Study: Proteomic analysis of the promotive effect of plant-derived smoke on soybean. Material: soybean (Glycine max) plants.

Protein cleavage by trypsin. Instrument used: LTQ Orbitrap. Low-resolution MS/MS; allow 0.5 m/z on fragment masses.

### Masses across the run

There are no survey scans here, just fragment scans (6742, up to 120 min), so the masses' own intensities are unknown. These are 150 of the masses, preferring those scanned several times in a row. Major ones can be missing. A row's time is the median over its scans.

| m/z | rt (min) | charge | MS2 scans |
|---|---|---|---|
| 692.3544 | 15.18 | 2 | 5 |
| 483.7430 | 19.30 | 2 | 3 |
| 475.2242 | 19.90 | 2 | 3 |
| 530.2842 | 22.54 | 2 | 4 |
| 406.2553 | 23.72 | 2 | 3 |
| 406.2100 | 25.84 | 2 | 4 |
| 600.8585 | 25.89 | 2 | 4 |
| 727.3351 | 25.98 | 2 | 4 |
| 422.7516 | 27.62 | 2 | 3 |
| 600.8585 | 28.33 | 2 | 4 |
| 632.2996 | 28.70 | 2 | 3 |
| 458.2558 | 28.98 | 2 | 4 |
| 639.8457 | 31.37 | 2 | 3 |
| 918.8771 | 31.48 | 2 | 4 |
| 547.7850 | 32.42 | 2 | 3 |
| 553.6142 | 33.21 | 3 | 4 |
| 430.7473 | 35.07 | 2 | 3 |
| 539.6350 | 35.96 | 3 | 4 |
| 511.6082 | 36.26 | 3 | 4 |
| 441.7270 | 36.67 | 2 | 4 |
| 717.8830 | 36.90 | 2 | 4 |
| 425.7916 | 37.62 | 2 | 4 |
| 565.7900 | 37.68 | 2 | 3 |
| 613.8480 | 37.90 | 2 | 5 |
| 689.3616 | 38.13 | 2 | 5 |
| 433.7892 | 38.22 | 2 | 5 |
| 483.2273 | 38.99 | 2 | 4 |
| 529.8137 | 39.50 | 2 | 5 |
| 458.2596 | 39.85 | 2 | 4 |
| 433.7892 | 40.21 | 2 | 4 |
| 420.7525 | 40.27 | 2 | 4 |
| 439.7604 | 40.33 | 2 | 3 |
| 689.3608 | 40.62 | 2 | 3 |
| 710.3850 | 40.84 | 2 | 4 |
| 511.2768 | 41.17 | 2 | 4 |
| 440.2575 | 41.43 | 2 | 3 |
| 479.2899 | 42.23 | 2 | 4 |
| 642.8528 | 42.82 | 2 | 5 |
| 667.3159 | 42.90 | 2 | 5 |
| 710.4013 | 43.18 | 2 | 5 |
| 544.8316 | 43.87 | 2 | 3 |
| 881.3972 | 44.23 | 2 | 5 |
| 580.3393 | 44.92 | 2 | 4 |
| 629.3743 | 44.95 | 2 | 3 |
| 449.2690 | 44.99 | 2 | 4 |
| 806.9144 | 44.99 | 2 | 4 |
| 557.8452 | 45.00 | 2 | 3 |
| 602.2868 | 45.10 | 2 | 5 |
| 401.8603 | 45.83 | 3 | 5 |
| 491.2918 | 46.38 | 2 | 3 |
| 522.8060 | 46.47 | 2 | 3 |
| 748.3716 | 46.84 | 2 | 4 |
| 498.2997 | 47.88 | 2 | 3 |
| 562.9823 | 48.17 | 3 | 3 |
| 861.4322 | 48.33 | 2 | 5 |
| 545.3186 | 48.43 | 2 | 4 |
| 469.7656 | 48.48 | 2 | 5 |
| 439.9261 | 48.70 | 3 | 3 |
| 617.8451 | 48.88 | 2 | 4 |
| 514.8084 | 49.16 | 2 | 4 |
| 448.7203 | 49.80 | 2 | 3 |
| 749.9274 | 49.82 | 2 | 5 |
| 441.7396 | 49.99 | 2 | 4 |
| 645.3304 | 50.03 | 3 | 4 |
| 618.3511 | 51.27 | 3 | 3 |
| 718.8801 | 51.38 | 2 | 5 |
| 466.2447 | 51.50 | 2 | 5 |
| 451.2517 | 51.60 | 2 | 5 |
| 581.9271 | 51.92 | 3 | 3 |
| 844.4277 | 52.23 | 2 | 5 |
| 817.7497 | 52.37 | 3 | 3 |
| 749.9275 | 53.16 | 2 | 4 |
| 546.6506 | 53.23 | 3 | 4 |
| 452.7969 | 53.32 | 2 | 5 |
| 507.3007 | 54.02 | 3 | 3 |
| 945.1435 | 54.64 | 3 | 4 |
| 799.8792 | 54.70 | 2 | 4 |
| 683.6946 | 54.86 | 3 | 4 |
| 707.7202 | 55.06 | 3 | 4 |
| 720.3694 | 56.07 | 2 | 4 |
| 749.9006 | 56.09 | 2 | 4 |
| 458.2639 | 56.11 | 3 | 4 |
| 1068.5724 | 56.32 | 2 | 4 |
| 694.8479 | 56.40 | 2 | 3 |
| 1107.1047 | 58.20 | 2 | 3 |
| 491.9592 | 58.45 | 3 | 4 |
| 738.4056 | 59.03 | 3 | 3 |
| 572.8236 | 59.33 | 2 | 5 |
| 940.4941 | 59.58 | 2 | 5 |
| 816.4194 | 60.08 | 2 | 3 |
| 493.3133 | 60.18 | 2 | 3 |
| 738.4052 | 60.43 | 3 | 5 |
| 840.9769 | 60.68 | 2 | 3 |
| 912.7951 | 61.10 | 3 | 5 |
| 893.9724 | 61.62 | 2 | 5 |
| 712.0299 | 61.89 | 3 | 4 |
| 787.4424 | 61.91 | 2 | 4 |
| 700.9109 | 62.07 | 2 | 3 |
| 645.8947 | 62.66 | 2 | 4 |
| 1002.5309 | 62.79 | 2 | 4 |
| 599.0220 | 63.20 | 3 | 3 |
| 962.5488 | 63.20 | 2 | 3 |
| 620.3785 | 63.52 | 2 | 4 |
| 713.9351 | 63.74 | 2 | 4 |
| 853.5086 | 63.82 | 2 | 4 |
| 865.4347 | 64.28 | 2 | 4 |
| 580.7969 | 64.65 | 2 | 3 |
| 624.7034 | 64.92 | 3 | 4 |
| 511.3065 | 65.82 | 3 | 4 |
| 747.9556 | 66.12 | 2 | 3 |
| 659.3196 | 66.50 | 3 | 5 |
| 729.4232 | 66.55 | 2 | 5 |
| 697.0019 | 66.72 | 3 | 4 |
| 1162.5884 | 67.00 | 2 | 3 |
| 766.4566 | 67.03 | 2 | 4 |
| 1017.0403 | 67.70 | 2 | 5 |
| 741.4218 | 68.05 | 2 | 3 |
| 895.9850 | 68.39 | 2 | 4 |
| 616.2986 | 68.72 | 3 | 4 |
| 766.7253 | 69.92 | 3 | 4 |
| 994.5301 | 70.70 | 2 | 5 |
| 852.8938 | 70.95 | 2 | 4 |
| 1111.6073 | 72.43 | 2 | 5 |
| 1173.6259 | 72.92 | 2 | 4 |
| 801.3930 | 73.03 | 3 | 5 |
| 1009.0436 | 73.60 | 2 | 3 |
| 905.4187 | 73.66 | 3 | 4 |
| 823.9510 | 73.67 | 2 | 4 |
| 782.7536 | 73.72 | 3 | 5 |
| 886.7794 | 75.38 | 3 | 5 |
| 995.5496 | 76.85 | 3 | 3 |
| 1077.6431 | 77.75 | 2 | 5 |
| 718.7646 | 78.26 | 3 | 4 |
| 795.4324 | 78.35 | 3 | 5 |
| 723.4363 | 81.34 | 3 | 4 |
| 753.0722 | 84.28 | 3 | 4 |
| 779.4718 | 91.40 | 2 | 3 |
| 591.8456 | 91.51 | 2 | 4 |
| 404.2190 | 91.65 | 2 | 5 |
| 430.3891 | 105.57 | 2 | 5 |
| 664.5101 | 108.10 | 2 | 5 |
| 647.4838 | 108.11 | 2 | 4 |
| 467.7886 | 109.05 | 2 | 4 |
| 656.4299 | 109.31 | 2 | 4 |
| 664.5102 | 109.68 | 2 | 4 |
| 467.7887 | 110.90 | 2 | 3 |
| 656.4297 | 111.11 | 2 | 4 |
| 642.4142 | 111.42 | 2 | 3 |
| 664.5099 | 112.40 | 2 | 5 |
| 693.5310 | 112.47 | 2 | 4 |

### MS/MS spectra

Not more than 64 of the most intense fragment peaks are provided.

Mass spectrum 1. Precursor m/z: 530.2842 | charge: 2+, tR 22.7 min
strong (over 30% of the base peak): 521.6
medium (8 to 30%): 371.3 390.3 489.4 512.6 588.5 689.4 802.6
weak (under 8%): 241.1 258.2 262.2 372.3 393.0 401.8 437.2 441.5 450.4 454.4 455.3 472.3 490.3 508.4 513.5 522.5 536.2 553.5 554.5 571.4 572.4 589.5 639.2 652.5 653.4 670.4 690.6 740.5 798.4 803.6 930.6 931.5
Explained peaks:
y2+	262.2
y3+	390.3
y4+	489.4
y5+	588.5
y6+	689.4
y7+	802.6
y7++	401.8
y8++	450.4
b2+	258.2
b3+	371.3
b6+	670.4
b4-H2O+	454.4
p-H2O++	521.6
y4+ M+1	490.3
y5+ M+1	589.5
y6+ M+1	690.6
y7+ M+1	803.6
Putative peptide: C[Carbamidomethyl]PLTVVQSR - almost certain

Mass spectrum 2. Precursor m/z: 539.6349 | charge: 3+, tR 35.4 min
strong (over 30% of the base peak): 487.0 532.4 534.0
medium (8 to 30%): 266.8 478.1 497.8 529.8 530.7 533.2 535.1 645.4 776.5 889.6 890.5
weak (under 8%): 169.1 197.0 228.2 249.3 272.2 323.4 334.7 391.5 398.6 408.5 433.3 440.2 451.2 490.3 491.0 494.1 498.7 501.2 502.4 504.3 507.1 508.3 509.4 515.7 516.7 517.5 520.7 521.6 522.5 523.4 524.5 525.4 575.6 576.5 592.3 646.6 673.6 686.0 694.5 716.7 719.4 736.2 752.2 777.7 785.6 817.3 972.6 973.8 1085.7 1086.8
Explained peaks:
y2+	272.2
y4+	532.4
y4++	266.8
y5+	645.4
b10+	972.6
b10++	487.0
b11+	1085.7
b13++	673.6
p-H2O+++	534.0
y4+ M+1	533.2
y5+ M+1	646.6
b10+ M+1	973.8
b11+ M+1	1086.8
Putative peptide: YARPVLGGSALPYPR - almost certain

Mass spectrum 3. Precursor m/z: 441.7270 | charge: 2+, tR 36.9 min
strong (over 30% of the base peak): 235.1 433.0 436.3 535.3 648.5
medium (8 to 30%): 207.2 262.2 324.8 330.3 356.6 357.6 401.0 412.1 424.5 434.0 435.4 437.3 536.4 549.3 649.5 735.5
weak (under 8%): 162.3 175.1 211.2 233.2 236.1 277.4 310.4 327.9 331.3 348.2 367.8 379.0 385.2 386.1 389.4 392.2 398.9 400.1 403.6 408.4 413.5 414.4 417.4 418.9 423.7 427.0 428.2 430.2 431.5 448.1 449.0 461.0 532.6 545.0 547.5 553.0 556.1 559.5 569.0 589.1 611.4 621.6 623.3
Explained peaks:
y1+	175.1
y2+	262.2
y4+	535.3
y5+	648.5
y5++	324.8
y6+	735.5
b2+	235.1
b3+	348.2
b4+	435.4
b3-H2O+	330.3
b4-H2O+	417.4
a2+	207.2
p-H2O++	433.0
y4+ M+1	536.4
y5+ M+1	649.5
Putative peptide: FSISWSR - almost certain

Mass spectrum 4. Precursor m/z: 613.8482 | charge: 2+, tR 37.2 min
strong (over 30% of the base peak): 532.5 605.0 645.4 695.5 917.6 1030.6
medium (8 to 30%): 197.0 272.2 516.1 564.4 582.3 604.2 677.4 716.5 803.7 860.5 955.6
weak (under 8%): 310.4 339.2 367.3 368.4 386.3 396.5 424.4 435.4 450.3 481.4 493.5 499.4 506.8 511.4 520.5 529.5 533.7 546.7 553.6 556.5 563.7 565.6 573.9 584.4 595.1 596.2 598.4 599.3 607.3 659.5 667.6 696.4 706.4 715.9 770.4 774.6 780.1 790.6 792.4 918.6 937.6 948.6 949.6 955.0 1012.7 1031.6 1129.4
Against scan 2, this peptide measures about 390.20 Da lighter. Shared peaks include scan 2's y2+, y4+ and y5+. Shifted by that mass: scan 2's b10+ to 582.3 (b7+ here), b11+ to 695.5 (b8+ here).
Explained peaks:
y2+	272.2
y3+	435.4
y4+	532.5
y5+	645.4
y6+	716.5
y7+	803.7
y8+	860.5
y9+	917.6
y10+	1030.6
y10++	516.1
b2+	197.0
b3+	310.4
b4+	367.3
b5+	424.4
b6+	511.4
b7+	582.3
b8+	695.5
b9+	792.4
b10+	955.6
y10-H2O+	1012.7
b6-H2O+	493.5
b7-H2O+	564.4
b8-H2O+	677.4
b10-H2O+	937.6
a4+	339.2
a5+	396.5
a8+	667.6
p-H2O++	605.0
b4+ M+1	368.4
b7-H2O+ M+1	565.6
b8+ M+1	696.4
y9+ M+1	918.6
y10+ M+1	1031.6
Putative peptide: PVLGGSALPYPR - almost certain

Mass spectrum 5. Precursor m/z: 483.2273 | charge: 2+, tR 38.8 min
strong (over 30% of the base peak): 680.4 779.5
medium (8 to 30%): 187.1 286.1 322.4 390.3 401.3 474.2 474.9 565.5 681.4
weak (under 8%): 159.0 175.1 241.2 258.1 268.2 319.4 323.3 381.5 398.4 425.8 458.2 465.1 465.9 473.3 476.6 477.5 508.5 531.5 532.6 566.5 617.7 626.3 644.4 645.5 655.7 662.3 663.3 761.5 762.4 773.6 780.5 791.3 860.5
Explained peaks:
y1+	175.1
y2+	322.4
y3+	508.5
y4+	565.5
y5+	680.4
y6+	779.5
y6++	390.3
b2+	187.1
b3+	286.1
b4+	401.3
b5+	458.2
b6+	644.4
b7+	791.3
y5-H2O+	662.3
b6-H2O+	626.3
a3+	258.1
p-H2O++	474.2
y4+ M+1	566.5
b6+ M+1	645.5
y5+ M+1	681.4
y6+ M+1	780.5
Putative peptide: DAVDGWFR - almost certain

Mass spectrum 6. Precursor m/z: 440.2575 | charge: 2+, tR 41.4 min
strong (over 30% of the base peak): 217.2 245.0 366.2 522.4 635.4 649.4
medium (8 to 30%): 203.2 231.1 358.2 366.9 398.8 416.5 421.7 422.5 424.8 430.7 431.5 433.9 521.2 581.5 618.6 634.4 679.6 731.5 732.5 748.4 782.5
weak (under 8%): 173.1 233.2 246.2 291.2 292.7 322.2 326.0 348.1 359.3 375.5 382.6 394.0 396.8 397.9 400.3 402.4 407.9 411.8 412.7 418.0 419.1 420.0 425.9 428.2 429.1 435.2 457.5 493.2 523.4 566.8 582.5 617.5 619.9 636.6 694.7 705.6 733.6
Explained peaks:
y2+	246.2
y4+	522.4
y5+	635.4
y6+	782.5
b2+	245.0
b3+	358.2
b4+	521.2
b5+	634.4
a2+	217.2
y4+ M+1	523.4
y5+ M+1	636.6
Putative peptide: PFLYLAR - almost certain

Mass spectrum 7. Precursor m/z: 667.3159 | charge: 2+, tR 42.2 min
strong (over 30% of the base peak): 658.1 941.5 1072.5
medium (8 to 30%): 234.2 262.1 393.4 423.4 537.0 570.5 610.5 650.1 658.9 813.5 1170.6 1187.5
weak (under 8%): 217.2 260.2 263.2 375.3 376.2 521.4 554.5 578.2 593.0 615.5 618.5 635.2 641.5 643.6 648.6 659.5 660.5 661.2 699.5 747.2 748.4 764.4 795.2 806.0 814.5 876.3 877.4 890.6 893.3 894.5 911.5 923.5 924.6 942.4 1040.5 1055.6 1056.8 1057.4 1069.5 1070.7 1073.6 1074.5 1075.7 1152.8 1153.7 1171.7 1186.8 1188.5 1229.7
Explained peaks:
y2+	260.2
y3+	423.4
y4+	570.5
y5+	699.5
y6+	813.5
y7+	941.5
y8+	1072.5
y8++	537.0
y9++	610.5
b2+	262.1
b3+	393.4
b4+	521.4
b5+	635.2
b6+	764.4
b7+	911.5
b8+	1074.5
b9+	1187.5
y7-H2O+	923.5
y7-NH3+	924.6
y8-NH3+	1055.6
b7-NH3+	894.5
b8-NH3+	1057.4
b9-NH3+	1170.6
a2+	234.2
p-H2O++	658.1
y6+ M+1	814.5
y7+ M+1	942.4
y8+ M+1	1073.6
b8+ M+1	1075.7
b9-NH3+ M+1	1171.7
b9+ M+1	1188.5
Putative peptide: NFMQNEFYLK - almost certain

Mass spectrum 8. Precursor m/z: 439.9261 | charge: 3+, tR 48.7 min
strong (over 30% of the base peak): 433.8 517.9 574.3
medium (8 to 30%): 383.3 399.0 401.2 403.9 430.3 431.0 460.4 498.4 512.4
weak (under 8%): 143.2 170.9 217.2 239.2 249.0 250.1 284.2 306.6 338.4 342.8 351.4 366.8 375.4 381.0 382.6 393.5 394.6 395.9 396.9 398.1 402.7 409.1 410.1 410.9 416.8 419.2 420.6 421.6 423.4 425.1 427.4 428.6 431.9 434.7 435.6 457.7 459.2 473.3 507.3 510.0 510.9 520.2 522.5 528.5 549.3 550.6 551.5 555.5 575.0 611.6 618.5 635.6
Explained peaks:
y7++	403.9
y8++	460.4
y9++	517.9
y10++	574.3
y10+++	383.3
b2+	170.9
b3+	284.2
b4+	399.0
b5+	512.4
p-H2O+++	433.8
Putative peptide: GLLDLGHPLLNR - almost certain

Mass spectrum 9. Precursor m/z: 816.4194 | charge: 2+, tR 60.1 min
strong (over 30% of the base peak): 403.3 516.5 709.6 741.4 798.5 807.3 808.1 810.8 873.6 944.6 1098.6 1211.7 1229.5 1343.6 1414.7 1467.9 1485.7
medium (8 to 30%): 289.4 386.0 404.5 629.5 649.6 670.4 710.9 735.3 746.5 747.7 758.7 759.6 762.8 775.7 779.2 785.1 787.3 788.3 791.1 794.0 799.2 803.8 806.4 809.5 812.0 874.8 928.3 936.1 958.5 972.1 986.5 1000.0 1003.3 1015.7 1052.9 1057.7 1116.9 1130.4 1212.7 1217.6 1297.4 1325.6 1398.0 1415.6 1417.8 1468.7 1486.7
Explained peaks:
y3+	289.4
y4+	403.3
y5+	516.5
y6+	629.5
y7+	758.7
y8+	873.6
y9+	944.6
y10+	1057.7
y11+	1217.6
y13+	1417.8
y13++	709.6
b11+	1229.5
b12+	1343.6
b13+	1414.7
b14+	1485.7
b6-H2O+	670.4
b10-H2O+	1098.6
b11-H2O+	1211.7
b12-H2O+	1325.6
b14-H2O+	1467.9
b7-H2O+ or y7-NH3+	741.4
p-H2O++	807.3
y8+ M+1	874.8
b11-H2O+ M+1	1212.7
b13+ M+1	1415.6
b14+ M+1	1486.7
Putative peptide: TIAEC[Carbamidomethyl]LADELINAAK - almost certain

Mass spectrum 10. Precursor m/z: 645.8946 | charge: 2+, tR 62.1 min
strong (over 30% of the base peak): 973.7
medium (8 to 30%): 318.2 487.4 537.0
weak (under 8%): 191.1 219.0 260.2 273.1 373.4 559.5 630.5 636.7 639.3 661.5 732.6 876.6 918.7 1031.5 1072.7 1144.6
Explained peaks:
y2+	260.2
y3+	373.4
y5+	559.5
y6+	630.5
y8+	876.6
y9+	973.7
y9++	487.4
y10+	1072.7
y10++	537.0
b2+	219.0
b3+	318.2
b6+	661.5
b7+	732.6
b9+	918.7
b10+	1031.5
b11+	1144.6
a2+	191.1
Putative peptide: AFVPFVASVLIK - almost certain

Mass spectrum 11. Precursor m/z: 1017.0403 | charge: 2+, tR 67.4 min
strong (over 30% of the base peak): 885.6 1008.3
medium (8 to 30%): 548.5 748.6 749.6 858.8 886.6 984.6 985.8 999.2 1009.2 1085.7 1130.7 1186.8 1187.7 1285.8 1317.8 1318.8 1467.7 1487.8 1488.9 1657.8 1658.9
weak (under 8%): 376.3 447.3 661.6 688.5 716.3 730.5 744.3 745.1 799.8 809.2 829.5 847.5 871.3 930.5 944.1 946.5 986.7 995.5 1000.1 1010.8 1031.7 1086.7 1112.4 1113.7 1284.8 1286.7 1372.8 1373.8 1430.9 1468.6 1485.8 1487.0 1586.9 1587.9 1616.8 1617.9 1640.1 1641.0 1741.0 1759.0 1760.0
Explained peaks:
y3+	376.3
y4+	447.3
y5+	548.5
y6+	661.6
y7+	748.6
y8+	885.6
y9+	984.6
y10+	1085.7
y11+	1186.8
y12+	1317.8
y13+	1430.9
y14+	1487.8
y15+	1616.8
y15++	809.2
y16++	858.8
b8+	847.5
b12+	1285.8
b13+	1372.8
b14+	1485.8
b15+	1586.9
b16+	1657.8
b17+	1759.0
y7-H2O+	730.5
b8-H2O+	829.5
b9-H2O+	930.5
b10-H2O+	1031.7
b11-H2O+	1130.7
b14-H2O+	1467.7
b16-H2O+	1640.1
b17-H2O+	1741.0
a7+	688.5
p-H2O++	1008.3
y7+ M+1	749.6
y8+ M+1	886.6
y9+ M+1	985.8
y10+ M+1	1086.7
y11+ M+1	1187.7
b12+ M+1	1286.7
y12+ M+1	1318.8
b13+ M+1	1373.8
b14-H2O+ M+1	1468.6
b14+ M+1	1487.0
y14+ M+1	1488.9
b15+ M+1	1587.9
y15+ M+1	1617.9
b16-H2O+ M+1	1641.0
b16+ M+1	1658.9
b17+ M+1	1760.0
Putative peptide: FGIVEGLMTTVHSITATQK - almost certain

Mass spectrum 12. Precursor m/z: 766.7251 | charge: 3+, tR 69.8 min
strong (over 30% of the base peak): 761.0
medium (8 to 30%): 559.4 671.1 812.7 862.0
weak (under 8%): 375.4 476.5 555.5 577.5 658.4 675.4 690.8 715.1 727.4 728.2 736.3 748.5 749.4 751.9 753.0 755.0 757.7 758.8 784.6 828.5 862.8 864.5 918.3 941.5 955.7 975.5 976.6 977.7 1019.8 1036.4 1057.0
Explained peaks:
y12++	671.1
y13++	727.4
y15++	812.7
y16++	862.0
y19++	1057.0
y7-H2O+	749.4
b5-NH3+	559.4
b6-NH3+	658.4
b8-NH3+	828.5
p-H2O+++	761.0
Putative peptide: QGYNIVGIIGDQWSDLLGGHR - highly likely

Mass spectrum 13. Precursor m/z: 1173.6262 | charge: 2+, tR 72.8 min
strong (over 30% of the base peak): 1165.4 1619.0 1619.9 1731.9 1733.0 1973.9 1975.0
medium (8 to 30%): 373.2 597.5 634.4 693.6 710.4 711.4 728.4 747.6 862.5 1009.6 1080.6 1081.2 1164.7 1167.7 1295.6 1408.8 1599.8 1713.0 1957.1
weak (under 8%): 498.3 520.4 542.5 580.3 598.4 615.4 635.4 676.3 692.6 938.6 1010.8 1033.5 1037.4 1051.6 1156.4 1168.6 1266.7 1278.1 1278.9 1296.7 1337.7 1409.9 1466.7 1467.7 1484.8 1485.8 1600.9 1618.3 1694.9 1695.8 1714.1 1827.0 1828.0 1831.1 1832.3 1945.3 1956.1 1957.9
Explained peaks:
y3+	373.2
y4+	520.4
y5+	634.4
y6+	747.6
y7+	862.5
y8+	1009.6
y9+	1080.6
y10+	1167.7
y11+	1295.6
y12+	1408.8
y14+	1619.0
y15+	1731.9
y16+	1831.1
y17+	1945.3
y18++	1037.4
b6+	615.4
b7+	728.4
b9+	938.6
b10+	1051.6
b12+	1266.7
b13+	1337.7
b14+	1484.8
b15+	1599.8
b16+	1713.0
b17+	1827.0
b18+	1973.9
b5-H2O+	498.3
b6-H2O+	597.5
b7-H2O+	710.4
b10-H2O+	1033.5
b14-H2O+	1466.7
b14-NH3+	1467.7
b16-H2O+	1694.9
b18-H2O+	1956.1
b18-NH3+	1957.1
p-H2O++	1164.7
y5+ M+1	635.4
y10+ M+1	1168.6
y11+ M+1	1296.7
y12+ M+1	1409.9
b14+ M+1	1485.8
y14+ M+1	1619.9
b16+ M+1	1714.1
y15+ M+1	1733.0
b17+ M+1	1828.0
y16+ M+1	1832.3
b18+ M+1	1975.0
Putative peptide: SVSQNVLPLLQSAFDLNFTPR - almost certain

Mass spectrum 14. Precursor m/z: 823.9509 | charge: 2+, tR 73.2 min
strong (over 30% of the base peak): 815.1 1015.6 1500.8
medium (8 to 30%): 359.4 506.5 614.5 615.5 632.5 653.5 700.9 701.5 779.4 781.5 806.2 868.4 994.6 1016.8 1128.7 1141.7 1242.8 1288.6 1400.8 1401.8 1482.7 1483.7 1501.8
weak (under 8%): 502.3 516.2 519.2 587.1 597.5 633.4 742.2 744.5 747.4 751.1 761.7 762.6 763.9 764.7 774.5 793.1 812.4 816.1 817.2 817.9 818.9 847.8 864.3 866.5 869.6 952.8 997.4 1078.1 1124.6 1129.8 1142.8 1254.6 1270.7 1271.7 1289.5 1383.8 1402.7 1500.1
Explained peaks:
y3+	359.4
y4+	506.5
y5+	653.5
y6+	781.5
y7+	868.4
y8+	1015.6
y9+	1128.7
y10+	1242.8
y12+	1400.8
y12++	700.9
y13++	774.5
b5+	519.2
b6+	632.5
b7+	779.4
b8+	866.5
b9+	994.6
b10+	1141.7
b11+	1288.6
b12+	1401.8
b13+	1500.8
b5-NH3+	502.3
b6-H2O+	614.5
b10-NH3+	1124.6
b11-H2O+	1270.7
b13-H2O+	1482.7
p-H2O++	815.1
b6+ M+1	633.4
y7+ M+1	869.6
y8+ M+1	1016.8
y9+ M+1	1129.8
b10+ M+1	1142.8
b11+ M+1	1289.5
b12+ M+1	1402.7
b13-H2O+ M+1	1483.7
b13+ M+1	1501.8
Putative peptide: VFGTNIFSQFFLVK - almost certain

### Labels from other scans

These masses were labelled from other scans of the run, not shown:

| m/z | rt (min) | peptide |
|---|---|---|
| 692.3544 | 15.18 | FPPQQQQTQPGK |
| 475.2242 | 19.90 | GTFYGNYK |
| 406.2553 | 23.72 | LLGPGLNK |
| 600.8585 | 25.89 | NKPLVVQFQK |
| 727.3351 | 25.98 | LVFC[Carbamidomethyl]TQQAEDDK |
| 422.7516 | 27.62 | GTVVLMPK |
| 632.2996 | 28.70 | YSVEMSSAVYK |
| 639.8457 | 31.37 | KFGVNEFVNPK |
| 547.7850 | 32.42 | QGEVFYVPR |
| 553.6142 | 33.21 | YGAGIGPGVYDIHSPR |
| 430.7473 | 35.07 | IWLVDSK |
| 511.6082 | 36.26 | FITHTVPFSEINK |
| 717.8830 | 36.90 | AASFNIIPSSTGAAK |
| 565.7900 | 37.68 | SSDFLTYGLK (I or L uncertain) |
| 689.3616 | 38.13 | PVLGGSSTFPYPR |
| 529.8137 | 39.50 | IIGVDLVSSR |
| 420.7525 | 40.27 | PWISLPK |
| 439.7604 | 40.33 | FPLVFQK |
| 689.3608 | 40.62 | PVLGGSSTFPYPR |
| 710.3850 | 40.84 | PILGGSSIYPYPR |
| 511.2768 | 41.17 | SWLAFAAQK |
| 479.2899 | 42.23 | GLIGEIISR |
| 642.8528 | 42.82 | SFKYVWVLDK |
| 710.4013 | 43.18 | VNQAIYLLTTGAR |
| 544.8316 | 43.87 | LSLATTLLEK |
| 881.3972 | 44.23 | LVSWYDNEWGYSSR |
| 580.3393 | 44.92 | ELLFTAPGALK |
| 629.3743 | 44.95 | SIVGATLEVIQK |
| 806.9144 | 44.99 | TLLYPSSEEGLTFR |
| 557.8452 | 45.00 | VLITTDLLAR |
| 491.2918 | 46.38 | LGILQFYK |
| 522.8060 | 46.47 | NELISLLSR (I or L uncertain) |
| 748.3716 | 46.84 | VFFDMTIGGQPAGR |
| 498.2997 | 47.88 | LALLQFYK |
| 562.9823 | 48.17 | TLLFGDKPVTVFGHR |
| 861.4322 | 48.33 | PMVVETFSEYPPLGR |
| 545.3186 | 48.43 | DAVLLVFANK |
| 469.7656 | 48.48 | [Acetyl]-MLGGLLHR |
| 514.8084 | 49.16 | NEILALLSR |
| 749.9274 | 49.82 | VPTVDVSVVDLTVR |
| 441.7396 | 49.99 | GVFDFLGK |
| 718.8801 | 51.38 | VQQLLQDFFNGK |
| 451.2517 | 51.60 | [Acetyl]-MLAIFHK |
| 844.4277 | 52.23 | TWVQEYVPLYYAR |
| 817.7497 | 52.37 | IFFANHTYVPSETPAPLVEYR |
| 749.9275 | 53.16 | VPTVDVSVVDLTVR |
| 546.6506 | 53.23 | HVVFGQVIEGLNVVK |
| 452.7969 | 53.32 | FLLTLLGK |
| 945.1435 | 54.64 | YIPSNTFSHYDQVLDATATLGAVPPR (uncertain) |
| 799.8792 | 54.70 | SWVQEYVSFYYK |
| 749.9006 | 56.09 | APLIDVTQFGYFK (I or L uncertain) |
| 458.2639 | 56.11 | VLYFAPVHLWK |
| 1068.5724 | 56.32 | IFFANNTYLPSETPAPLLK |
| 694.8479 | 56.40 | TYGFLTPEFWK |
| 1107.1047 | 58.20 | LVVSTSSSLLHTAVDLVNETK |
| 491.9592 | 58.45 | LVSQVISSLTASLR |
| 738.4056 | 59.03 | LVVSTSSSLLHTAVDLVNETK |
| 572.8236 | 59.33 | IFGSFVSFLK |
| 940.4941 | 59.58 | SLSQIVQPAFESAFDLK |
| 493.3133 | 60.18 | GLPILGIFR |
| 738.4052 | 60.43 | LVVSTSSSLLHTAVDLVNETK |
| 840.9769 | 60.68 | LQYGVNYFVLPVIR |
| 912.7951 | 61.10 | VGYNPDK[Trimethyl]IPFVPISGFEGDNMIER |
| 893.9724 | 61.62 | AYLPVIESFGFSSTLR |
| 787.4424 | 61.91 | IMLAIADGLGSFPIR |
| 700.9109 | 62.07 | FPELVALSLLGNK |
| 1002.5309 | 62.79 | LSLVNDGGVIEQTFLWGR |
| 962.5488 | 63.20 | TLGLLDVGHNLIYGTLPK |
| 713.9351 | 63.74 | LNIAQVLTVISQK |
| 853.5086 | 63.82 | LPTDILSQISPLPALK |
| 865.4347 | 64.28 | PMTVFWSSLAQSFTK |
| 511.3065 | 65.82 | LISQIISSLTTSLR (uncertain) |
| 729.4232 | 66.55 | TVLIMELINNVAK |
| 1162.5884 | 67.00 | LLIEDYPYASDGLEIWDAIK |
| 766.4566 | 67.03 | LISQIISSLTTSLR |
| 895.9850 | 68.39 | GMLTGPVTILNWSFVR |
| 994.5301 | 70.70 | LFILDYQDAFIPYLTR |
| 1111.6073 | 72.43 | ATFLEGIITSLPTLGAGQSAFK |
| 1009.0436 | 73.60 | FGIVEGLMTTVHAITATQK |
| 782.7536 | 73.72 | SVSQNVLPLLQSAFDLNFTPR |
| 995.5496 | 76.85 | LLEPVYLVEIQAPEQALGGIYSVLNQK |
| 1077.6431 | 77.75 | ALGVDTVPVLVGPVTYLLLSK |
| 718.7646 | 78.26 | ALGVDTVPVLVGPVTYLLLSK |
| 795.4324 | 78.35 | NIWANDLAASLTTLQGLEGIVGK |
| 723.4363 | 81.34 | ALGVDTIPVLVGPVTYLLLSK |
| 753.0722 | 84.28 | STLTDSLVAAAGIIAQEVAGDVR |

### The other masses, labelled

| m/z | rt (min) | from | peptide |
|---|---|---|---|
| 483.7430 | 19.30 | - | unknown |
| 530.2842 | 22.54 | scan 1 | C[Carbamidomethyl]PLTVVQSR |
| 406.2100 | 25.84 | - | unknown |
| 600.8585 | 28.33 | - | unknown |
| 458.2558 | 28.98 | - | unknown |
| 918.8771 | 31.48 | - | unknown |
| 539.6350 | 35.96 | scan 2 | YARPVLGGSALPYPR |
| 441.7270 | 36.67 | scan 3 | FSISWSR |
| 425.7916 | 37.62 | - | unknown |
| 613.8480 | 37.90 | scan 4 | PVLGGSALPYPR |
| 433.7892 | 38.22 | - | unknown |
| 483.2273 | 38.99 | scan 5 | DAVDGWFR |
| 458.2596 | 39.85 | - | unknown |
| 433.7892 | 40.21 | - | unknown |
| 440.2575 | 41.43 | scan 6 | PFLYLAR |
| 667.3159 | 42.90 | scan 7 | NFMQNEFYLK |
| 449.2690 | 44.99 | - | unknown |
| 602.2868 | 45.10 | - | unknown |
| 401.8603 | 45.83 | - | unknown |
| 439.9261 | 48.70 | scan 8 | GLLDLGHPLLNR |
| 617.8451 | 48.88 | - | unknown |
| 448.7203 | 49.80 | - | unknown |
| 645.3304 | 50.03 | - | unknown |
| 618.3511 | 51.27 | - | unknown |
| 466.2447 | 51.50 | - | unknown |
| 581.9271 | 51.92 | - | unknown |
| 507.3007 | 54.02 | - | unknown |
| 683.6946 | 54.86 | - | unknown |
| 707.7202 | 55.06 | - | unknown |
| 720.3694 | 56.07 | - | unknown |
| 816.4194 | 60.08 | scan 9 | TIAEC[Carbamidomethyl]LADELINAAK |
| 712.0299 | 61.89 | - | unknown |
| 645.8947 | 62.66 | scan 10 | AFVPFVASVLIK |
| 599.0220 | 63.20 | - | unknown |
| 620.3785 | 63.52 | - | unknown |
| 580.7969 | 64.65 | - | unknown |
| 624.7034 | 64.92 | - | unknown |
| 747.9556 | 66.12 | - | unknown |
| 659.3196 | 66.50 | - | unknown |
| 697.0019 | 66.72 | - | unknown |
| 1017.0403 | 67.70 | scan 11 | FGIVEGLMTTVHSITATQK |
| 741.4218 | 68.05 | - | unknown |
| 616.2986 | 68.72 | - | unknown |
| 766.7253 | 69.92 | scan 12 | QGYNIVGIIGDQWSDLLGGHR |
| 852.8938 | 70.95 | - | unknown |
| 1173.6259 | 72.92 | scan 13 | SVSQNVLPLLQSAFDLNFTPR |
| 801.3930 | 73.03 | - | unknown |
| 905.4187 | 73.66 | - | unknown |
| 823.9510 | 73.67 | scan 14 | VFGTNIFSQFFLVK |
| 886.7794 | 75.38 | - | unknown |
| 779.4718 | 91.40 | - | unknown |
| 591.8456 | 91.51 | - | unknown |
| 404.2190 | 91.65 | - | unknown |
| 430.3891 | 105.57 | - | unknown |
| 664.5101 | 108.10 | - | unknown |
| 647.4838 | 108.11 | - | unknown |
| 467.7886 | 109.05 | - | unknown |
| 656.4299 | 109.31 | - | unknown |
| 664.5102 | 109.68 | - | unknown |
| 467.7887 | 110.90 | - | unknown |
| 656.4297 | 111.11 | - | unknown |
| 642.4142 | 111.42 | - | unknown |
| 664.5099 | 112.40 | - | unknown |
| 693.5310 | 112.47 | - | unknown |